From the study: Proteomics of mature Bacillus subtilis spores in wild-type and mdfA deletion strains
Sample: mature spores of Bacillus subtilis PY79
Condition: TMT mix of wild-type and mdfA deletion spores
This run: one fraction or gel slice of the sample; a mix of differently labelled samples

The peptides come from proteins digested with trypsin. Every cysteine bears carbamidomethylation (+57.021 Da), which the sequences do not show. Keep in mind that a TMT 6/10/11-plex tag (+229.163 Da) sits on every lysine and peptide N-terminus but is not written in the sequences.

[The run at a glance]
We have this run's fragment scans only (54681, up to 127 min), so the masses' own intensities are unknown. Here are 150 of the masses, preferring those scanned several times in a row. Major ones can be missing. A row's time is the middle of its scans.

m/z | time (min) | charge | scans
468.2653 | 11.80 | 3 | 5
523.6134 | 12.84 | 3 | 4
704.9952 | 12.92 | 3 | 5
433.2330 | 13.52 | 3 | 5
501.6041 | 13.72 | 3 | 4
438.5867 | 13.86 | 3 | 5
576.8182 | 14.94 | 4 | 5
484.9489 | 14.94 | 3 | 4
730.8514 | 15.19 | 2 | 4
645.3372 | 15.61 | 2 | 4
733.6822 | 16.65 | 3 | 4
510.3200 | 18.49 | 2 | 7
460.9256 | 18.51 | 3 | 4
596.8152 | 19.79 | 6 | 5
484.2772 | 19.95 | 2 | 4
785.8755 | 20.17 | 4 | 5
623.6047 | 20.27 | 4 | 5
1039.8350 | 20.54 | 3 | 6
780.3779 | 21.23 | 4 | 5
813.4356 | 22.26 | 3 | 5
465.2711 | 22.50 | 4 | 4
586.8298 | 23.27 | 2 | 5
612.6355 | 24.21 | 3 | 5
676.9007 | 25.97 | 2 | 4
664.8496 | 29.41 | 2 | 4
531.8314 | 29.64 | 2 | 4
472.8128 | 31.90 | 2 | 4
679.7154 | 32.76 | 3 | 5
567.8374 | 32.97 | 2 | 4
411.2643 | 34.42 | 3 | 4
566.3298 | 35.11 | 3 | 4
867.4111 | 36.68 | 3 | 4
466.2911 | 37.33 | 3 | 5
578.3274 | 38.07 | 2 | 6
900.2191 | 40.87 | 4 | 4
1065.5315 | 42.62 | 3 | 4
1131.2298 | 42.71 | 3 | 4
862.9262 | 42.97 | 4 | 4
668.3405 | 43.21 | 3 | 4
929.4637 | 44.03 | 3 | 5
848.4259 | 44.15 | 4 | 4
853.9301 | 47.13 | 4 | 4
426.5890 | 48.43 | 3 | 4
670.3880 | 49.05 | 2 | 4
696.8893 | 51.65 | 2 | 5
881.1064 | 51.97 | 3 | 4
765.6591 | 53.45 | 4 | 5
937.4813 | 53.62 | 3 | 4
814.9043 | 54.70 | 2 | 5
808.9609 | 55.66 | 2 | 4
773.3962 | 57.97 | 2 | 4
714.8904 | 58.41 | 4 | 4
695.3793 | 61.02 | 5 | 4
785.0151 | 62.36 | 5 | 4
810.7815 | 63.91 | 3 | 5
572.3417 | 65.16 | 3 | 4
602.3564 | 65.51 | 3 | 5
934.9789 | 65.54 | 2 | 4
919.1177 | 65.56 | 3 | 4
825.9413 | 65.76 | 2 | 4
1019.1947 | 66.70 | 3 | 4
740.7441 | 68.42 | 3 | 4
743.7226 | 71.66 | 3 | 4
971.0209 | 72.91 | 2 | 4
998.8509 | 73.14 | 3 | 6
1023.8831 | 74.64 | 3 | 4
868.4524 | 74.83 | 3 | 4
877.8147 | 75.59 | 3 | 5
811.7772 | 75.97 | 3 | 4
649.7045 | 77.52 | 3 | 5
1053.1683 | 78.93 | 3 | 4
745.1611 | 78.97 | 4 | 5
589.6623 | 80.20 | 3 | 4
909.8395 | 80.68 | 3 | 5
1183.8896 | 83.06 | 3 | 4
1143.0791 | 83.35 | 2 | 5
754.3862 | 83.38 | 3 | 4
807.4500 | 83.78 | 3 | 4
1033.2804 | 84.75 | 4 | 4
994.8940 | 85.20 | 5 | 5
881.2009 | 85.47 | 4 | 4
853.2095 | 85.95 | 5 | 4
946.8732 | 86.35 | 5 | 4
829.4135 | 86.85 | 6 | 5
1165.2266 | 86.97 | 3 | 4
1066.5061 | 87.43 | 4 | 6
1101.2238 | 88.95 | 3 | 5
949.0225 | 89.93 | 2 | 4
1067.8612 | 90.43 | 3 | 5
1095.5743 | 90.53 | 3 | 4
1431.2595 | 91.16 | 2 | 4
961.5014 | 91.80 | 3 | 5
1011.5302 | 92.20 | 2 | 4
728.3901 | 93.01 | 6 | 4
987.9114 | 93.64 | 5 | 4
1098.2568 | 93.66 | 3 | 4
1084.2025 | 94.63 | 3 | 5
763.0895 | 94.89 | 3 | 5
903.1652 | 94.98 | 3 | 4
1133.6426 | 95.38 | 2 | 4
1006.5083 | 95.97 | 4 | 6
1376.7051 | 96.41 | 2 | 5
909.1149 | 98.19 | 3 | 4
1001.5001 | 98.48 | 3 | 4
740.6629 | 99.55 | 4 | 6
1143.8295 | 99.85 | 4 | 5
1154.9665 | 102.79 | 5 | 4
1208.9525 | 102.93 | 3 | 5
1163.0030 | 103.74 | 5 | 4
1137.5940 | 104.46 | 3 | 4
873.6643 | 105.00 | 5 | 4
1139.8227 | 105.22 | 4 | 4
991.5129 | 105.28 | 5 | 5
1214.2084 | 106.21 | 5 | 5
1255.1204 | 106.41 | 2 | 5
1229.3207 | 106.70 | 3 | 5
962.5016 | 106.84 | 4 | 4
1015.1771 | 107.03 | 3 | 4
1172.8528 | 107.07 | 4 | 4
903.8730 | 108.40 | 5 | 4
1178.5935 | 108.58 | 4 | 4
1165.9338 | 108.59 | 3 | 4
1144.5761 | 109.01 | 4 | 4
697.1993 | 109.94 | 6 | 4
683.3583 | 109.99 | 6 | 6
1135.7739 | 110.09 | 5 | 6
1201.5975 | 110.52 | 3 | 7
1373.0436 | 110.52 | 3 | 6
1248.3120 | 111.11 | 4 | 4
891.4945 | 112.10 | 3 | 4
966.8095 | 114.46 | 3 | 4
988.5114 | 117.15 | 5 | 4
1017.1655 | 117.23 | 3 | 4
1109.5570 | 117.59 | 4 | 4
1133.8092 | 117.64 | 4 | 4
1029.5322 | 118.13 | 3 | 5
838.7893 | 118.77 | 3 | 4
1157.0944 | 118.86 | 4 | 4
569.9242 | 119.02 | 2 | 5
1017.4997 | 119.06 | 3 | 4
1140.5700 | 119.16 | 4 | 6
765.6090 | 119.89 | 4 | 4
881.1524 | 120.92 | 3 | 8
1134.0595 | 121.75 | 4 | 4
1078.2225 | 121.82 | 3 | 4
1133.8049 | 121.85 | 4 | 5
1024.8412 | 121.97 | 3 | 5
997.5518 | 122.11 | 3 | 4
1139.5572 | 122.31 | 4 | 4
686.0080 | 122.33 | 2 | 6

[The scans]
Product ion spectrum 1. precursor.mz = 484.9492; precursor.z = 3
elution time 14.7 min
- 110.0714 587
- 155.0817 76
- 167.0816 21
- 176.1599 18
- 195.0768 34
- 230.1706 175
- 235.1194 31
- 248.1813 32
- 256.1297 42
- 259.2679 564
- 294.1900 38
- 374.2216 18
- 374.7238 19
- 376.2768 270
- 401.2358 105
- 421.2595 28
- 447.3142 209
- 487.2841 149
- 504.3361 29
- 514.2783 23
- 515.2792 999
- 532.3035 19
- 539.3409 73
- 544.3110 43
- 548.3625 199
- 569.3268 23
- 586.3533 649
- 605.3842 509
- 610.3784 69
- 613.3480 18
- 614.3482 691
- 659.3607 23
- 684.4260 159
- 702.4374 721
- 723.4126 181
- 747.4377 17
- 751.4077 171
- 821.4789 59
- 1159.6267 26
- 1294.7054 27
Assigned peaks:
y1 +K 376.28
y2 +A 447.31
y3 +T 548.36
y4 +G 605.38
y5 +P 702.44
b2 +GN 401.24
b3 +N 515.28
b4 +V 614.35
b5 +H 751.41
y4-18(2+) 294.19
y5-18 684.43
y6-18 821.48
a3 487.28
a4 586.35
a5 723.41
internal PG 155.08
internal HP 235.12
internal PGT 256.13
immonium H 110.07
tag ion 230.17
Proposed sequence: GNNVHPGTAK
Estimated confidence: secure
Source protein: Peptidase T (pepT, P55179)

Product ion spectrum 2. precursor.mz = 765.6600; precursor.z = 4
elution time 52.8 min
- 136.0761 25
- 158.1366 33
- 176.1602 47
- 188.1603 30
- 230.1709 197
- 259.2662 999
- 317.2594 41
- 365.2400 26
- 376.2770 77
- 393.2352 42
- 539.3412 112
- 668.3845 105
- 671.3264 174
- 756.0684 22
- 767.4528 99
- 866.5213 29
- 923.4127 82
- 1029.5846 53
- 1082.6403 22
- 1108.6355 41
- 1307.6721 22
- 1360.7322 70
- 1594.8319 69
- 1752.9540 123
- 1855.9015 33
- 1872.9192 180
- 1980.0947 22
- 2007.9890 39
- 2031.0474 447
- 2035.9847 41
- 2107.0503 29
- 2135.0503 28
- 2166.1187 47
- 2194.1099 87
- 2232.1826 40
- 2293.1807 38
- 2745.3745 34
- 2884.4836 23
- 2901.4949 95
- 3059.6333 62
Assigned peaks:
y1 +K 376.28
y2 +Y 539.34
y3 +E 668.38
y4 +V 767.45
y5 +V 866.52
y6 +Y 1029.58
y8 +YD 1307.67
b1 +Y 393.24
b3 +YD 671.33
b5 +HD 923.41
b8 +KKD 1752.95
b10 +YD 2031.05
b11 +Y 2194.11
b12 +V 2293.18
a1 365.24
a11 2166.12
parent 3059.63
immonium Y 136.08
tag ion 230.17
Proposed sequence: YYDHDKKDYDYVVEYK
Estimated confidence: secure
Source protein: Spore coat protein C (cotC, P07790)

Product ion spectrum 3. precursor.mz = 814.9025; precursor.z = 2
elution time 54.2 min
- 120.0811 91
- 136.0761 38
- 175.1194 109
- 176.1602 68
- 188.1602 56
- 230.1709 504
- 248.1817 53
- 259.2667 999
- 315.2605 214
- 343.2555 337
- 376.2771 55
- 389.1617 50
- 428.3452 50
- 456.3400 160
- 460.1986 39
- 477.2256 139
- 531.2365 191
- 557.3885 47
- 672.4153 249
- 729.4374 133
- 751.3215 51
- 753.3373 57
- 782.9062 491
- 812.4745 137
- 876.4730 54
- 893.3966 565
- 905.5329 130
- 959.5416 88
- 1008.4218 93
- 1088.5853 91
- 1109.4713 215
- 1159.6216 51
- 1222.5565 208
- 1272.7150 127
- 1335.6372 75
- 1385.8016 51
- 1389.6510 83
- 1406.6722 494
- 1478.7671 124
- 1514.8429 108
Assigned peaks:
y1 +R 175.12
y4 +ACA 477.23
y6 +FE 753.34
b1 +L 343.26
b2 +I 456.34
b3 +T 557.39
b4 +D 672.42
b5 +G 729.44
b6 +M[Oxidation] 876.47
y3-17 389.16
y4-17 460.20
y8-64 893.40
y9-64 1008.42
y10-64 1109.47
y11-64 1222.56
b6-64 812.47
b7-64 959.54
b8-64 1088.59
b9-64 1159.62
a1 315.26
a2 428.35
parent-64(2+) 782.91
immonium F 120.08
tag ion 230.17
Proposed sequence: LITDGM[Oxidation]FEACAR
Estimated confidence: secure
Source protein: NAD-dependent malic enzyme 3 (malS, O34389)

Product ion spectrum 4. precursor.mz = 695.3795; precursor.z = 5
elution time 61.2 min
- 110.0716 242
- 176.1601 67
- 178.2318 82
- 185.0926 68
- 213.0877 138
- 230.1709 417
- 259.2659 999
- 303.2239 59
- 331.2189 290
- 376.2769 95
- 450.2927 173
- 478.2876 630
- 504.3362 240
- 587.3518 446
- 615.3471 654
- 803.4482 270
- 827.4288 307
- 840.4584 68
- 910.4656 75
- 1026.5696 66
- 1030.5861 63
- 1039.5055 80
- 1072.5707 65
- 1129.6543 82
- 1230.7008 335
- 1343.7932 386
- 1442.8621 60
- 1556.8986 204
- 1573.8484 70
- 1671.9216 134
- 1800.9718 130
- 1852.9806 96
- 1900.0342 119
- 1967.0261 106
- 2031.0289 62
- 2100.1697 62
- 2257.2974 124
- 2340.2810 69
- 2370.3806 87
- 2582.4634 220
Assigned peaks:
y1 +K 376.28
y2 +Q 504.34
y5 +PSD 803.45
y7 +AR 1030.59
y8 +V 1129.65
y9 +T 1230.70
y10 +L 1343.79
y11 +V 1442.86
y12 +N 1556.90
y13 +D 1671.92
y14 +E 1800.97
y15 +V 1900.03
y16 +K 2257.30
y17 +I 2370.38
b1 +T 331.22
b2 +F 478.29
b3 +H 615.35
b5 +PD 827.43
b9 1573.85
b13 2031.03
y19-64 2582.46
b6-64 910.47
b7-64 1039.51
b12-64 1852.98
b13-64 1967.03
a1 303.22
a2 450.29
a3 587.35
internal PS 185.09
internal PD 213.09
immonium H 110.07
tag ion 230.17
Proposed sequence: TFHPDM[Oxidation]EIKVEDNVLTVARPSDQK
Estimated confidence: secure
Source protein: Large ribosomal subunit protein uL6 (rplF, P46898)

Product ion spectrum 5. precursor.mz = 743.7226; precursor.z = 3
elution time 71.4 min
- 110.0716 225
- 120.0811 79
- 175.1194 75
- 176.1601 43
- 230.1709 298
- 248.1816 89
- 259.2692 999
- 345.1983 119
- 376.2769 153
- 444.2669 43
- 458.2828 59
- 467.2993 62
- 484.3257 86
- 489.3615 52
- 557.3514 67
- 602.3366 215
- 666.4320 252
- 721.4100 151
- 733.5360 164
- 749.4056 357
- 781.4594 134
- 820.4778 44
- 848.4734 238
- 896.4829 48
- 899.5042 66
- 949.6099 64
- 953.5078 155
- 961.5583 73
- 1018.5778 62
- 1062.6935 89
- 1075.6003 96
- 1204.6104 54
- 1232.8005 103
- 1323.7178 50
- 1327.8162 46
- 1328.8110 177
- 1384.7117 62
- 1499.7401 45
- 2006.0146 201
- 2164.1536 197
Assigned peaks:
y1 +R 175.12
y4 +PLV 484.33
b1 +D 345.20
b2 +V 444.27
b4 +TG 602.34
b5 +F 749.41
b6 +V 848.47
b7 +L 961.56
b8 +G 1018.58
b9 +G 1075.60
b12 +HGD 1384.71
b13 +D 1499.74
y4-17 467.30
y6-64 666.43
y7-64 781.46
y8-64 896.48
y9-64 953.51
y12-64 1204.61
a5 721.41
a6 820.48
immonium H 110.07
immonium F 120.08
tag ion 230.17
Proposed sequence: DVTGFVLGGHGDDM[Oxidation]VPLVR
Estimated confidence: secure
Source protein: Malate dehydrogenase (mdh, P49814)

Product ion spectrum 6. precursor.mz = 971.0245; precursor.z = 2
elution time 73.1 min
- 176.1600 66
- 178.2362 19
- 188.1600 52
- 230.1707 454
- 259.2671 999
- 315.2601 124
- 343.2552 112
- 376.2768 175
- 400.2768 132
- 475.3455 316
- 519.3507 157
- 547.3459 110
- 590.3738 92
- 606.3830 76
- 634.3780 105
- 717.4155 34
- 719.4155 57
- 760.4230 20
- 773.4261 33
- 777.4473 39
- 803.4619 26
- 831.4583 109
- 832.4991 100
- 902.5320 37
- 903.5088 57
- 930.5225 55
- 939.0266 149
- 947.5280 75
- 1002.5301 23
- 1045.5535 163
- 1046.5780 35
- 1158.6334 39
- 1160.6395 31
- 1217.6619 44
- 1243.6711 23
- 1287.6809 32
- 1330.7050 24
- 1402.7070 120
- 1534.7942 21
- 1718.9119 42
Assigned peaks:
y1 +K 376.28
y2 +V 475.35
y3 +D 590.37
y4 +E 719.42
y5 +L 832.50
y6 +D 947.53
y8 +NV 1160.64
b1 +L 343.26
b2 +G 400.28
b3 +F 547.35
b4 +S 634.38
y9-64 1243.67
y10-64 1330.71
y12-64 1534.79
b5-64 717.42
b6-64 831.46
b7-64 930.52
b8-64 1045.55
b9-64 1158.63
b10-64 1287.68
b11-64 1402.71
a1 315.26
a3 519.35
a4 606.38
parent-64(2+) 939.03
tag ion 230.17
Proposed sequence: LGFSM[Oxidation]NVDLEDVK
Estimated confidence: secure
Source protein: Homoserine dehydrogenase (hom, P19582)

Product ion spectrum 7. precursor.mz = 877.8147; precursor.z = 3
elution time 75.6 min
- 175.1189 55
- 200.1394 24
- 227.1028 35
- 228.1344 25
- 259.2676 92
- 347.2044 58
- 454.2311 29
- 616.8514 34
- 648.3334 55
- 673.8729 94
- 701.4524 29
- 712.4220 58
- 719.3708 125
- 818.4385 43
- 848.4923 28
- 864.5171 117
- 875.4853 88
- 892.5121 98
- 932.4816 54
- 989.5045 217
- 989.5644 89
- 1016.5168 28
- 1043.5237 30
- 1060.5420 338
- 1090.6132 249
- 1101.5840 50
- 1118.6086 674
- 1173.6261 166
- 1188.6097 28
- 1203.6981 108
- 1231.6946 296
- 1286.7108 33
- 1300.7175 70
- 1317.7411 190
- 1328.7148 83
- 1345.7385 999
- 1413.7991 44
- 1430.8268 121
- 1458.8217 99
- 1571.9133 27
Assigned peaks:
y1 +R 175.12
y3 +AT 347.20
y6 +TAE 648.33
y7 +A 719.37
y8 +V 818.44
y9 +N 932.48
y10 +G 989.50
y11 +A 1060.54
y12 +I 1173.63
y13 +I 1286.71
b5 892.51
b6 +P 989.56
b7 +E 1118.61
b8 +L 1231.69
b9 +N 1345.74
b10 +I 1458.82
b11 +I 1571.91
y11-17 1043.52
b4-17 712.42
b5-17 875.49
b7-17 1101.58
b9-17 1328.71
a5 864.52
a7 1090.61
a8 1203.70
a9 1317.74
a10 1430.83
internal LN-28 200.14
internal PE 227.10
internal LN 228.13
internal PELN 454.23
Proposed sequence: IRETYPELNIIAGNVATAEATR
Estimated confidence: secure
Source protein: Inosine-5'-monophosphate dehydrogenase (guaB, P21879)

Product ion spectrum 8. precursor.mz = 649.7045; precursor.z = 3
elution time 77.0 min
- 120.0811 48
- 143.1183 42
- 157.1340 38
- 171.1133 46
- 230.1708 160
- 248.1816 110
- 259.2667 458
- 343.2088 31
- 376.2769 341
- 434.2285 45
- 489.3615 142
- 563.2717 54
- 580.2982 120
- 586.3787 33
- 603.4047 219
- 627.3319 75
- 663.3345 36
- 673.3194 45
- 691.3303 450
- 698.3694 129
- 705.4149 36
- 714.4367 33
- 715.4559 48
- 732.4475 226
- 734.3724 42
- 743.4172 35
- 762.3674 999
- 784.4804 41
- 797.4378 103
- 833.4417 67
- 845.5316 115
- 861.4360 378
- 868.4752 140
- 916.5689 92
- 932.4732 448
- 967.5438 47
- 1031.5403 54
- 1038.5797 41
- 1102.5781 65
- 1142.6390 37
Assigned peaks:
y1 +K 376.28
y2 +L 489.36
y3 +N 603.40
y4 +E 732.45
y5 +I 845.53
y6 +A 916.57
b2 +GM[Oxidation] 434.23
b3 +E 563.27
b4 +Q 691.33
b5 +A 762.37
b6 +V 861.44
b7 +A 932.47
b8 +V 1031.54
b9 +A 1102.58
y3-17 586.38
y4-18 714.44
b4-64 627.33
b4-18 673.32
b5-64 698.37
b6-64 797.44
b7-64 868.48
b8-64 967.54
b9-64 1038.58
a4 663.33
a5 734.37
a6 833.44
internal AV-28 143.12
internal AV 171.11
tag ion 230.17
Proposed sequence: GM[Oxidation]EQAVAVAIENLK
Estimated confidence: secure
Source protein: Chaperonin GroEL (groEL, P28598)

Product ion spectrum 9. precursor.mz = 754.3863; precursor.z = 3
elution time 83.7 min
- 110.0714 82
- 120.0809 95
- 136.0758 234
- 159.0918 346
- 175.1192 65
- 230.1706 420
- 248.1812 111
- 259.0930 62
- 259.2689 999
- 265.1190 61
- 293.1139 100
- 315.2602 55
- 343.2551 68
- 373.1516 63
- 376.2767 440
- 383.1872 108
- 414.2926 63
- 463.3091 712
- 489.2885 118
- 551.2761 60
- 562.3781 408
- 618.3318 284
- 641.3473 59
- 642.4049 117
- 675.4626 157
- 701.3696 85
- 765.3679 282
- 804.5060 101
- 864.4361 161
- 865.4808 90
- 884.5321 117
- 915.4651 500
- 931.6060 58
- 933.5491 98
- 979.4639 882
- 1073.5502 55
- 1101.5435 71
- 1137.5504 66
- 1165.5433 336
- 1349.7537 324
Assigned peaks:
y1 +K 376.28
y2 +S 463.31
y3 +V 562.38
y4 +L 675.46
y5 +E 804.51
y6 +E 933.55
b3 +TSA 489.29
b4 +E 618.33
b5 +M[Oxidation] 765.37
b6 +V 864.44
b7 +D 979.46
b8 +W 1165.54
b5-64 701.37
b7-64 915.47
b8-64 1101.54
a8 1137.55
internal EE 259.09
internal YE-28 265.12
internal YE 293.11
immonium Y 136.08
immonium W 159.09
tag ion 230.17
Proposed sequence: TSAEM[Oxidation]VDWYEELVSK
Estimated confidence: secure
Source protein: Enolase (eno, P37869)

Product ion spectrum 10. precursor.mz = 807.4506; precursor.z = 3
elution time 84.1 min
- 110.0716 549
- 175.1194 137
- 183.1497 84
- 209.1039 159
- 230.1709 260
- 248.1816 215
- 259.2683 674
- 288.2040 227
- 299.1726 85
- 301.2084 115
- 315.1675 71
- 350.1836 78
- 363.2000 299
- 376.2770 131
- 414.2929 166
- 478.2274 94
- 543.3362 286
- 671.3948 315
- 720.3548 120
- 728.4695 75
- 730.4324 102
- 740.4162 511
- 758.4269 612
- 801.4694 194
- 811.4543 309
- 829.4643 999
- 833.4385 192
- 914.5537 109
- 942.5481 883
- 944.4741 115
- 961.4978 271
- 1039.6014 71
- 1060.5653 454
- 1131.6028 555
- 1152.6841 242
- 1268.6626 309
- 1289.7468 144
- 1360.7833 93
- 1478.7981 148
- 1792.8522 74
Assigned peaks:
y1 +R 175.12
y3 +TS 363.20
y4 +D 478.23
y6 +IE 720.35
y7 +L 833.44
y8 +Q 961.50
y9 +V 1060.57
y10 +A 1131.60
y11 +H 1268.66
y13 +PI 1478.80
b1 +A 301.21
b2 +L 414.29
b3 +E 543.34
b4 +Q 671.39
b5 +S 758.43
b6 +A 829.46
b7 +L 942.55
b8 +P 1039.60
b9 +I 1152.68
b10 +H 1289.75
b11 +A 1360.78
b12(2+) +V 730.43
y8-17 944.47
b5-18 740.42
b6-18 811.45
a6 801.47
a7 914.55
internal HA 209.10
internal AVQ 299.17
immonium H 110.07
tag ion 230.17
Proposed sequence: ALEQSALPIHAVQLIEDTSR
Estimated confidence: secure
Source protein: Gamma-glutamyl phosphate reductase (proA, P39821)

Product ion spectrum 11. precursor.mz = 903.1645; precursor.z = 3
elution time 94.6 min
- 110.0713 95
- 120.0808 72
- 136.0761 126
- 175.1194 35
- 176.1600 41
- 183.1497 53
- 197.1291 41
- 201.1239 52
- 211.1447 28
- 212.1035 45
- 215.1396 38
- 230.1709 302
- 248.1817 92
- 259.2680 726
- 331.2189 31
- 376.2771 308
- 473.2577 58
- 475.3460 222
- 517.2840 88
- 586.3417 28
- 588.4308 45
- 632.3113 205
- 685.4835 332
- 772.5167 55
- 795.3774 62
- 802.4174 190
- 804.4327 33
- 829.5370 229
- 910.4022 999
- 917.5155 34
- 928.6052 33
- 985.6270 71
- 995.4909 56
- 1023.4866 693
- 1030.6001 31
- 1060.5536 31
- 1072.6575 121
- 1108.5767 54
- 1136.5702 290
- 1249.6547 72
Assigned peaks:
y1 +K 376.28
y2 +V 475.35
y3 +I 588.43
y4 +P 685.48
y5 +S 772.52
y6 +G 829.54
y7 +V 928.61
y8 +G 985.63
y9 +S 1072.66
b1 +T 331.22
b3 +AD 517.28
b4 +D 632.31
b5 +Y 795.38
b6 +D 910.40
b7 +L 1023.49
b8 +I 1136.57
b9 +L 1249.65
a7 995.49
a8 1108.58
internal PI-28 183.15
internal LT-18 197.13
internal LS 201.12
internal PI 211.14
internal LT 215.14
immonium Y 136.08
tag ion 230.17
Proposed sequence: TADDYDLILTGDLSGVGSPIVK
Estimated confidence: secure
Source protein: Stage V sporulation protein AD (spoVAD, P40869)

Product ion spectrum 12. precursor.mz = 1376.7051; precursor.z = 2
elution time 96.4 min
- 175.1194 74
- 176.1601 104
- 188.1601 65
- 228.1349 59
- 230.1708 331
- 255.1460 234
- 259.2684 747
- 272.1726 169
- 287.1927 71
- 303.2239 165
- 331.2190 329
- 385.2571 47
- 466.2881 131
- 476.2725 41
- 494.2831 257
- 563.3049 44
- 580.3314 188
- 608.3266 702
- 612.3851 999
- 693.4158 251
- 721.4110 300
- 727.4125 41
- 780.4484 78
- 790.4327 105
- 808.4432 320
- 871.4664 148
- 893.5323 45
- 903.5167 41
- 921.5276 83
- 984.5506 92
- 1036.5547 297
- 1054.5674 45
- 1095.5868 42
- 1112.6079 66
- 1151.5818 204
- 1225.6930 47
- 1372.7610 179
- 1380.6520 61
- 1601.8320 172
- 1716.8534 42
Assigned peaks:
y1 +R 175.12
y2 +P 272.17
y3 +L 385.26
y6 +GGL 612.39
y7 +D 727.41
y9 +GS 871.47
y10 +I 984.55
y11 +Q 1112.61
y12 +I 1225.69
y13 +F 1372.76
y16 +GGD 1601.83
y17 +N[Deamidated] 1716.85
b1 +T 331.22
b2 +Y 494.28
b3 +N 608.33
b4 +L 721.41
b5 +S 808.44
b6 +L 921.53
b7 +D 1036.55
b8 +N[Deamidated] 1151.58
b11 +GGD 1380.65
y2-17 255.15
y11-17 1095.59
b2-18 476.27
b5-18 790.43
b6-18 903.52
a1 303.22
a2 466.29
a3 580.33
a4 693.42
a5 780.45
a6 893.53
internal NL 228.13
tag ion 230.17
Proposed sequence: TYNLSLDN[Deamidated]GGDFIQIGSDGGLLPR
Estimated confidence: secure
Source protein: Laccase (cotA, P07788)

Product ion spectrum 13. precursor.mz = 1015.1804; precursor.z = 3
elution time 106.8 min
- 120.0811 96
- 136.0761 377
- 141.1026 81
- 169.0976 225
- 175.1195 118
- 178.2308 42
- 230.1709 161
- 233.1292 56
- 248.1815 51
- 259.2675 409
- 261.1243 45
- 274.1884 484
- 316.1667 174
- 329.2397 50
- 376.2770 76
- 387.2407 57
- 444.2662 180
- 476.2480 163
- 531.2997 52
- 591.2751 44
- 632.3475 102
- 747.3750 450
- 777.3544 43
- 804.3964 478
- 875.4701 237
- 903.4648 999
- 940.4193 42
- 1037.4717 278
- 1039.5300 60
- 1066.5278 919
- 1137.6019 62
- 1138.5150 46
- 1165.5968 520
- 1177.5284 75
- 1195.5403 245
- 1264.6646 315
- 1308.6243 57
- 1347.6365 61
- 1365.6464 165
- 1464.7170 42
Assigned peaks:
y1 +R 175.12
y2 +V 274.19
y4 +SD 476.25
y5 +D 591.28
y6 +W 777.35
y7 +Y 940.42
y8 +P 1037.47
y9 +T 1138.52
y10 +G 1195.54
y11 +L 1308.62
y12 +G 1365.65
y13 +V 1464.72
b1 +V 329.24
b2 +D 444.27
b3 +S 531.30
b4 +T 632.35
b5 +D 747.38
b6 +G 804.40
b7 +V 903.46
b8 +Y 1066.53
b9 +V 1165.60
b10 +V 1264.66
y10-18 1177.53
y12-18 1347.64
a7 875.47
a9 1137.60
internal PA-28 141.10
internal PA 169.10
internal PY-28 233.13
internal PY 261.12
internal PAF 316.17
immonium F 120.08
immonium Y 136.08
tag ion 230.17
Proposed sequence: VDSTDGVYVVPAFVGLGTPYWDSDVR
Estimated confidence: secure
Source protein: Glycerol kinase (glpK, P18157)

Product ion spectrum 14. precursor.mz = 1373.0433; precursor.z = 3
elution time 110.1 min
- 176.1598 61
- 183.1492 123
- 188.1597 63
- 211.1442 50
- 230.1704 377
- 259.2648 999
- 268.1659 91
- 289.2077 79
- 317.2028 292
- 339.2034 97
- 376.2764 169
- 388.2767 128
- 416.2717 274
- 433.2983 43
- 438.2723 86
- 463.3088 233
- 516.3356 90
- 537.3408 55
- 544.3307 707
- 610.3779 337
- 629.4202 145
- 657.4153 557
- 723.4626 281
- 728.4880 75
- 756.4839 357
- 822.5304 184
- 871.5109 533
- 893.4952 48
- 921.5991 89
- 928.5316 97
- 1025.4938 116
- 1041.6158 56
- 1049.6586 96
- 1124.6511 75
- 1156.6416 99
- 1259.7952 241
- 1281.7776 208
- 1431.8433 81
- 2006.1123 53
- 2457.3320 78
Assigned peaks: no assignments
Proposed sequence: no peptide assigned

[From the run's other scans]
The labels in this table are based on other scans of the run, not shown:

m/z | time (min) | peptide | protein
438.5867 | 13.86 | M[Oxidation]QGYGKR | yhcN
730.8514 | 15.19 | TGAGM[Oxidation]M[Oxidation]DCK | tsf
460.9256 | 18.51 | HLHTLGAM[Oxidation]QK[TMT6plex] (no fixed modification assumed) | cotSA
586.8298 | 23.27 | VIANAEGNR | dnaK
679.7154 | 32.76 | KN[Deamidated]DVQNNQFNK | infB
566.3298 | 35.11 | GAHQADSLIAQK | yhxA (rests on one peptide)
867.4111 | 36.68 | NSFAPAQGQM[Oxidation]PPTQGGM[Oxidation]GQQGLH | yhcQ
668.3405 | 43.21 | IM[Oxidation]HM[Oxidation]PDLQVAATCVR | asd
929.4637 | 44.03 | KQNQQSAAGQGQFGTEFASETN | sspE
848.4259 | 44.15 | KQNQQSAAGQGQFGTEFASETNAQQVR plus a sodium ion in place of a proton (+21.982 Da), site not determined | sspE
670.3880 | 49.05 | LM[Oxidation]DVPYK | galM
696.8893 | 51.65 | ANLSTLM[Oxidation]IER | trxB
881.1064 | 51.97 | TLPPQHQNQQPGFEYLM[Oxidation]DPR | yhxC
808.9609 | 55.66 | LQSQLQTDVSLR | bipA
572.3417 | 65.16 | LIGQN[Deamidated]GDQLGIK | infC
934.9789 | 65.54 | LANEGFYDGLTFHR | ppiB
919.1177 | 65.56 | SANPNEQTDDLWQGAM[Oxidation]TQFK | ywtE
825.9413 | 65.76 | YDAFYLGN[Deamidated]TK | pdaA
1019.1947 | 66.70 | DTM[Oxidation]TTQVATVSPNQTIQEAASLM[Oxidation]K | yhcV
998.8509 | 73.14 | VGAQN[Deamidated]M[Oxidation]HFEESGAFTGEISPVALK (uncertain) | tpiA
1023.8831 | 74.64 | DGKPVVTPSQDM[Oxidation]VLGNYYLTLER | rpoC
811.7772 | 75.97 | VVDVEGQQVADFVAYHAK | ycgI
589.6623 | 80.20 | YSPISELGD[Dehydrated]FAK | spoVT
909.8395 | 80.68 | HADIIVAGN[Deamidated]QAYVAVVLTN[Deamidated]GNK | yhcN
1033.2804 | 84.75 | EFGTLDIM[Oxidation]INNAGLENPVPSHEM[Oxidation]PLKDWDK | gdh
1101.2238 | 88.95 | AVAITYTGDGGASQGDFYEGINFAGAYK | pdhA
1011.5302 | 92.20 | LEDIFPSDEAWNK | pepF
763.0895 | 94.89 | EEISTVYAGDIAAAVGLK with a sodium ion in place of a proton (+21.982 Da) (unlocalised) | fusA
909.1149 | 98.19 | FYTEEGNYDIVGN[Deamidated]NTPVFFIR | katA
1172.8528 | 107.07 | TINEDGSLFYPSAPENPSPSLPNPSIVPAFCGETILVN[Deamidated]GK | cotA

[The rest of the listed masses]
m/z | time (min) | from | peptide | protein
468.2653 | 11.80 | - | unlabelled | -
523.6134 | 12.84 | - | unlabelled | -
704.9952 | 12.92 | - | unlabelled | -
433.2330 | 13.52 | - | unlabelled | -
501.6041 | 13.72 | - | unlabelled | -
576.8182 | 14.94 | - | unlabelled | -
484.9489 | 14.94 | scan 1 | GNNVHPGTAK | pepT
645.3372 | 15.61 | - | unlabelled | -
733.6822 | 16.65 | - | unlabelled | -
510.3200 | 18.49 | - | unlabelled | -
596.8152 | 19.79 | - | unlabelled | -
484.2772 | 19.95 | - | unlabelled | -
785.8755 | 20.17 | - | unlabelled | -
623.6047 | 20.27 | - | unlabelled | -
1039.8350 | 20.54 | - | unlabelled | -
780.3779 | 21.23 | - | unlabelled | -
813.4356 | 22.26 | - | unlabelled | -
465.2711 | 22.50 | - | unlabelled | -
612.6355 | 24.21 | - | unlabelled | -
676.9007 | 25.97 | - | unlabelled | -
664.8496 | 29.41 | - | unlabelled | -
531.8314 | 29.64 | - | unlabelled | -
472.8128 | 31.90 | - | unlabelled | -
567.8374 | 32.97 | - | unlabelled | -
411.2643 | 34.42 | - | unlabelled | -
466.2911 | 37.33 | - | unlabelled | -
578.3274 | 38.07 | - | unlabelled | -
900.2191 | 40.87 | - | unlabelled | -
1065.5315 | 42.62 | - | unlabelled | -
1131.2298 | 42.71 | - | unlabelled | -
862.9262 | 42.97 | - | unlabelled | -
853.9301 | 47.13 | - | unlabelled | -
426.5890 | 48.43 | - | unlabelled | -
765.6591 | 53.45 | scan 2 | YYDHDKKDYDYVVEYK | cotC
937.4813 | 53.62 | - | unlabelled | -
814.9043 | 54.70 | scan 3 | LITDGM[Oxidation]FEACAR | malS
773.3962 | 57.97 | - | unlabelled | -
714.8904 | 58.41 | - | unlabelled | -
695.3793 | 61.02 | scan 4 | TFHPDM[Oxidation]EIKVEDNVLTVARPSDQK | rplF
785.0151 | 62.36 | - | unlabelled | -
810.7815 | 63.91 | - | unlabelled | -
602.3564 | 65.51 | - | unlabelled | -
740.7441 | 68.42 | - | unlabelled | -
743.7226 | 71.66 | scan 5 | DVTGFVLGGHGDDM[Oxidation]VPLVR | mdh
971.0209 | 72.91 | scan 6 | LGFSM[Oxidation]NVDLEDVK | hom
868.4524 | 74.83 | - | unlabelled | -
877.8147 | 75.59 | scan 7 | IRETYPELNIIAGNVATAEATR | guaB
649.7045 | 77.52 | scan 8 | GM[Oxidation]EQAVAVAIENLK | groEL
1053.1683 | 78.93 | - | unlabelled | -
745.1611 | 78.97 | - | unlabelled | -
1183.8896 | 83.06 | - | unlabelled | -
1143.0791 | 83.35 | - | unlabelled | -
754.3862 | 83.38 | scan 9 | TSAEM[Oxidation]VDWYEELVSK | eno
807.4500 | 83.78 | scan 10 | ALEQSALPIHAVQLIEDTSR | proA
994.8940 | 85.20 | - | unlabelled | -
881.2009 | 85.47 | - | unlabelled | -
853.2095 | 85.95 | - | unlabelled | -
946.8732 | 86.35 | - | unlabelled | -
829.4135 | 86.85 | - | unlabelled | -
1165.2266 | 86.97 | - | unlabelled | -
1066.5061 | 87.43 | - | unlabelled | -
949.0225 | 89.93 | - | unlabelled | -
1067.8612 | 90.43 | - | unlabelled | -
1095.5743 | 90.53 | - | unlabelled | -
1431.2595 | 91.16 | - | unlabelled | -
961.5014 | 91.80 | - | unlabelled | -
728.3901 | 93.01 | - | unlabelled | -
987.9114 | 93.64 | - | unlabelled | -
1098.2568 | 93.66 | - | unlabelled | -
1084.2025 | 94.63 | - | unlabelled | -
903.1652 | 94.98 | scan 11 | TADDYDLILTGDLSGVGSPIVK | spoVAD
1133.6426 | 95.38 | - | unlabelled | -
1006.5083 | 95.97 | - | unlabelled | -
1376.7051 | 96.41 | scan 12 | TYNLSLDN[Deamidated]GGDFIQIGSDGGLLPR | cotA
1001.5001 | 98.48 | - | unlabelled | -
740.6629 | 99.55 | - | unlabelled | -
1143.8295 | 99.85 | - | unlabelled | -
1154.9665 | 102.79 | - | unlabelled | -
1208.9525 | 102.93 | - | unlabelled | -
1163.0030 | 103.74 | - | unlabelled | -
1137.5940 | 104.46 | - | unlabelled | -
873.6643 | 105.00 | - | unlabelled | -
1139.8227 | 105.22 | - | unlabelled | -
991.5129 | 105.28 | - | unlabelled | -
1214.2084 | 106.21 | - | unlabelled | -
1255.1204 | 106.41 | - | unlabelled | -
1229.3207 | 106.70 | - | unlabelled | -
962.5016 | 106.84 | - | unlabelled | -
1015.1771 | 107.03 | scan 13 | VDSTDGVYVVPAFVGLGTPYWDSDVR | glpK
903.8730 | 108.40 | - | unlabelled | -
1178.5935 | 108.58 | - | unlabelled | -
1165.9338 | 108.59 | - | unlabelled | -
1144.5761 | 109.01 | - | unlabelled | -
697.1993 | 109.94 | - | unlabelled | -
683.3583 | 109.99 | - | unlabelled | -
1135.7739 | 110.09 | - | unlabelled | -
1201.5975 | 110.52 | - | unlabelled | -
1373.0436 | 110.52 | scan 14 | unlabelled | -
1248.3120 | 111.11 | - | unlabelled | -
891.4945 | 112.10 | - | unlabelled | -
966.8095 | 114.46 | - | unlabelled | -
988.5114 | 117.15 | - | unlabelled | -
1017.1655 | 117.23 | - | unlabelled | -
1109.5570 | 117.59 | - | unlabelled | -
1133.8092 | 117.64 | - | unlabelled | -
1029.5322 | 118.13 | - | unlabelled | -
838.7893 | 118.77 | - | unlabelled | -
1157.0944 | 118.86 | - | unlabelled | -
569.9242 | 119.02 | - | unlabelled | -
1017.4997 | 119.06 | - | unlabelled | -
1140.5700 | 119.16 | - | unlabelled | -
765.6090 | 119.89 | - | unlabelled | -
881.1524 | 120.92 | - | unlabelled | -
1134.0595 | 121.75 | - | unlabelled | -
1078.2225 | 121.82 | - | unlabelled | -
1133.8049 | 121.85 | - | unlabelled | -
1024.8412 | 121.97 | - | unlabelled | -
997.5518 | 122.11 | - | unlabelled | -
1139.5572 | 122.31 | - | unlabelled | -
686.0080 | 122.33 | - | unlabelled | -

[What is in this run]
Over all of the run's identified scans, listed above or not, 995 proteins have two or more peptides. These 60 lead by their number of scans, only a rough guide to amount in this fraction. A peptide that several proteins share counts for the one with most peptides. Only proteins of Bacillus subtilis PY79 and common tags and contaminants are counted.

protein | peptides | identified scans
Small, acid-soluble spore protein gamma-type (sspE, P07784) | 25 | 319
Spore coat protein E (cotE, P14016) | 16 | 302
Small, acid-soluble spore protein B (sspB, P04832) | 13 | 211
Elongation factor Tu (tuf, P33166) | 21 | 167
Chaperonin GroEL (groEL, P28598) | 25 | 121
Surfactin synthase subunit 2 (srfAB, Q04747) | 55 | 109
Dihydrolipoyllysine-residue acetyltransferase component of pyruvate dehydrogenase complex (pdhC, P21883) | 19 | 107
DNA-directed RNA polymerase subunit beta' (rpoC, P37871) | 41 | 106
Elongation factor G (fusA, P80868) | 24 | 97
Stage V sporulation protein T (spoVT, P37554) | 14 | 90
Enolase (eno, P37869) | 26 | 88
NAD-dependent malic enzyme 3 (malS, O34389) | 22 | 86
Glucose 1-dehydrogenase (gdh, P12310) | 19 | 78
Large ribosomal subunit protein uL4 (rplD, P42921) | 6 | 78
DNA-directed RNA polymerase subunit beta (rpoB, P37870) | 35 | 77
Elongation factor Ts (tsf, P80700) | 18 | 76
Glyceraldehyde-3-phosphate dehydrogenase 1 (gapA, P09124) | 26 | 73
Catalase X (katX, P94377) | 21 | 73
Spore coat protein F-like protein YhcQ (yhcQ, P54601) | 19 | 73
Dihydrolipoyl dehydrogenase (pdhD, P21880) | 17 | 73
Alkyl hydroperoxide reductase C (ahpC, P80239) | 14 | 73
Laccase (cotA, P07788) | 21 | 72
Pyruvate dehydrogenase E1 component subunit alpha (pdhA, P21881) | 12 | 64
Chaperone protein DnaK (dnaK, P17820) | 22 | 61
Phosphoglycerate kinase (pgk, P40924) | 15 | 61
Spore coat protein GerQ (gerQ, P39620) | 7 | 61
Polyribonucleotide nucleotidyltransferase (pnp, P50849) | 24 | 60
Inosine-5'-monophosphate dehydrogenase (guaB, P21879) | 19 | 60
Cortical fragment-lytic enzyme (sleL, P37531) | 19 | 58
Cold shock protein CspD (cspD, P51777) | 7 | 58
Transketolase (tkt, P45694) | 18 | 57
Small ribosomal subunit protein uS2 (rpsB, P21464) | 12 | 57
Pyruvate carboxylase (pyc, Q9KWU4) | 27 | 56
ATP-dependent zinc metalloprotease FtsH (ftsH, P37476) | 25 | 56
Translation initiation factor IF-2 (infB, P17889) | 23 | 55
Small ribosomal subunit protein uS4 (rpsD, P21466) | 17 | 53
Keratin, type II cytoskeletal 1 (KRT1, P04264, Homo sapiens), a common contaminant | 22 | 52
Negative regulator of genetic competence ClpC/MecB (clpC, P37571) | 26 | 51
Keratin, type I cytoskeletal 9 (KRT9, P35527, Homo sapiens), a common contaminant | 18 | 51
Oligopeptidase PepF (pepF, O31605) | 20 | 48
Spore coat protein S (cotS, P46914) | 17 | 48
Spore coat protein SA (cotSA, P46915) | 14 | 47
Large ribosomal subunit protein uL1 (rplA, Q06797) | 14 | 47
DNA-directed RNA polymerase subunit alpha (rpoA, P20429) | 23 | 46
Protein CotJC (cotJC, Q45538) | 7 | 44
NADH dehydrogenase (ahpF, P42974) | 15 | 43
DEAD-box ATP-dependent RNA helicase CshA (cshA, P96614) | 18 | 42
Pyruvate kinase (pyk, P80885) | 15 | 42
Sporulation protein YdcC (ydcC, P96619) | 12 | 42
Phosphate acetyltransferase (pta, P39646) | 11 | 42
Ribonuclease R (rnr, O32231) | 22 | 41
Triosephosphate isomerase (tpiA, P27876) | 11 | 41
FMN-dependent NADH:quinone oxidoreductase 2 (azoR2, O32224) | 14 | 40
Stage V sporulation protein AD (spoVAD, P40869) | 10 | 40
D-alanyl-D-alanine carboxypeptidase DacF (dacF, P38422) | 16 | 39
Cysteine synthase (cysK, P37887) | 11 | 39
Small ribosomal subunit protein bS1 homolog (ypfD, P38494) | 18 | 38
Large ribosomal subunit protein uL2 (rplB, P42919) | 12 | 38
Probable spore germination lipoprotein YhcN (yhcN, P54598) | 10 | 38
1-pyrroline-5-carboxylate dehydrogenase 2 (putC, P94391) | 17 | 37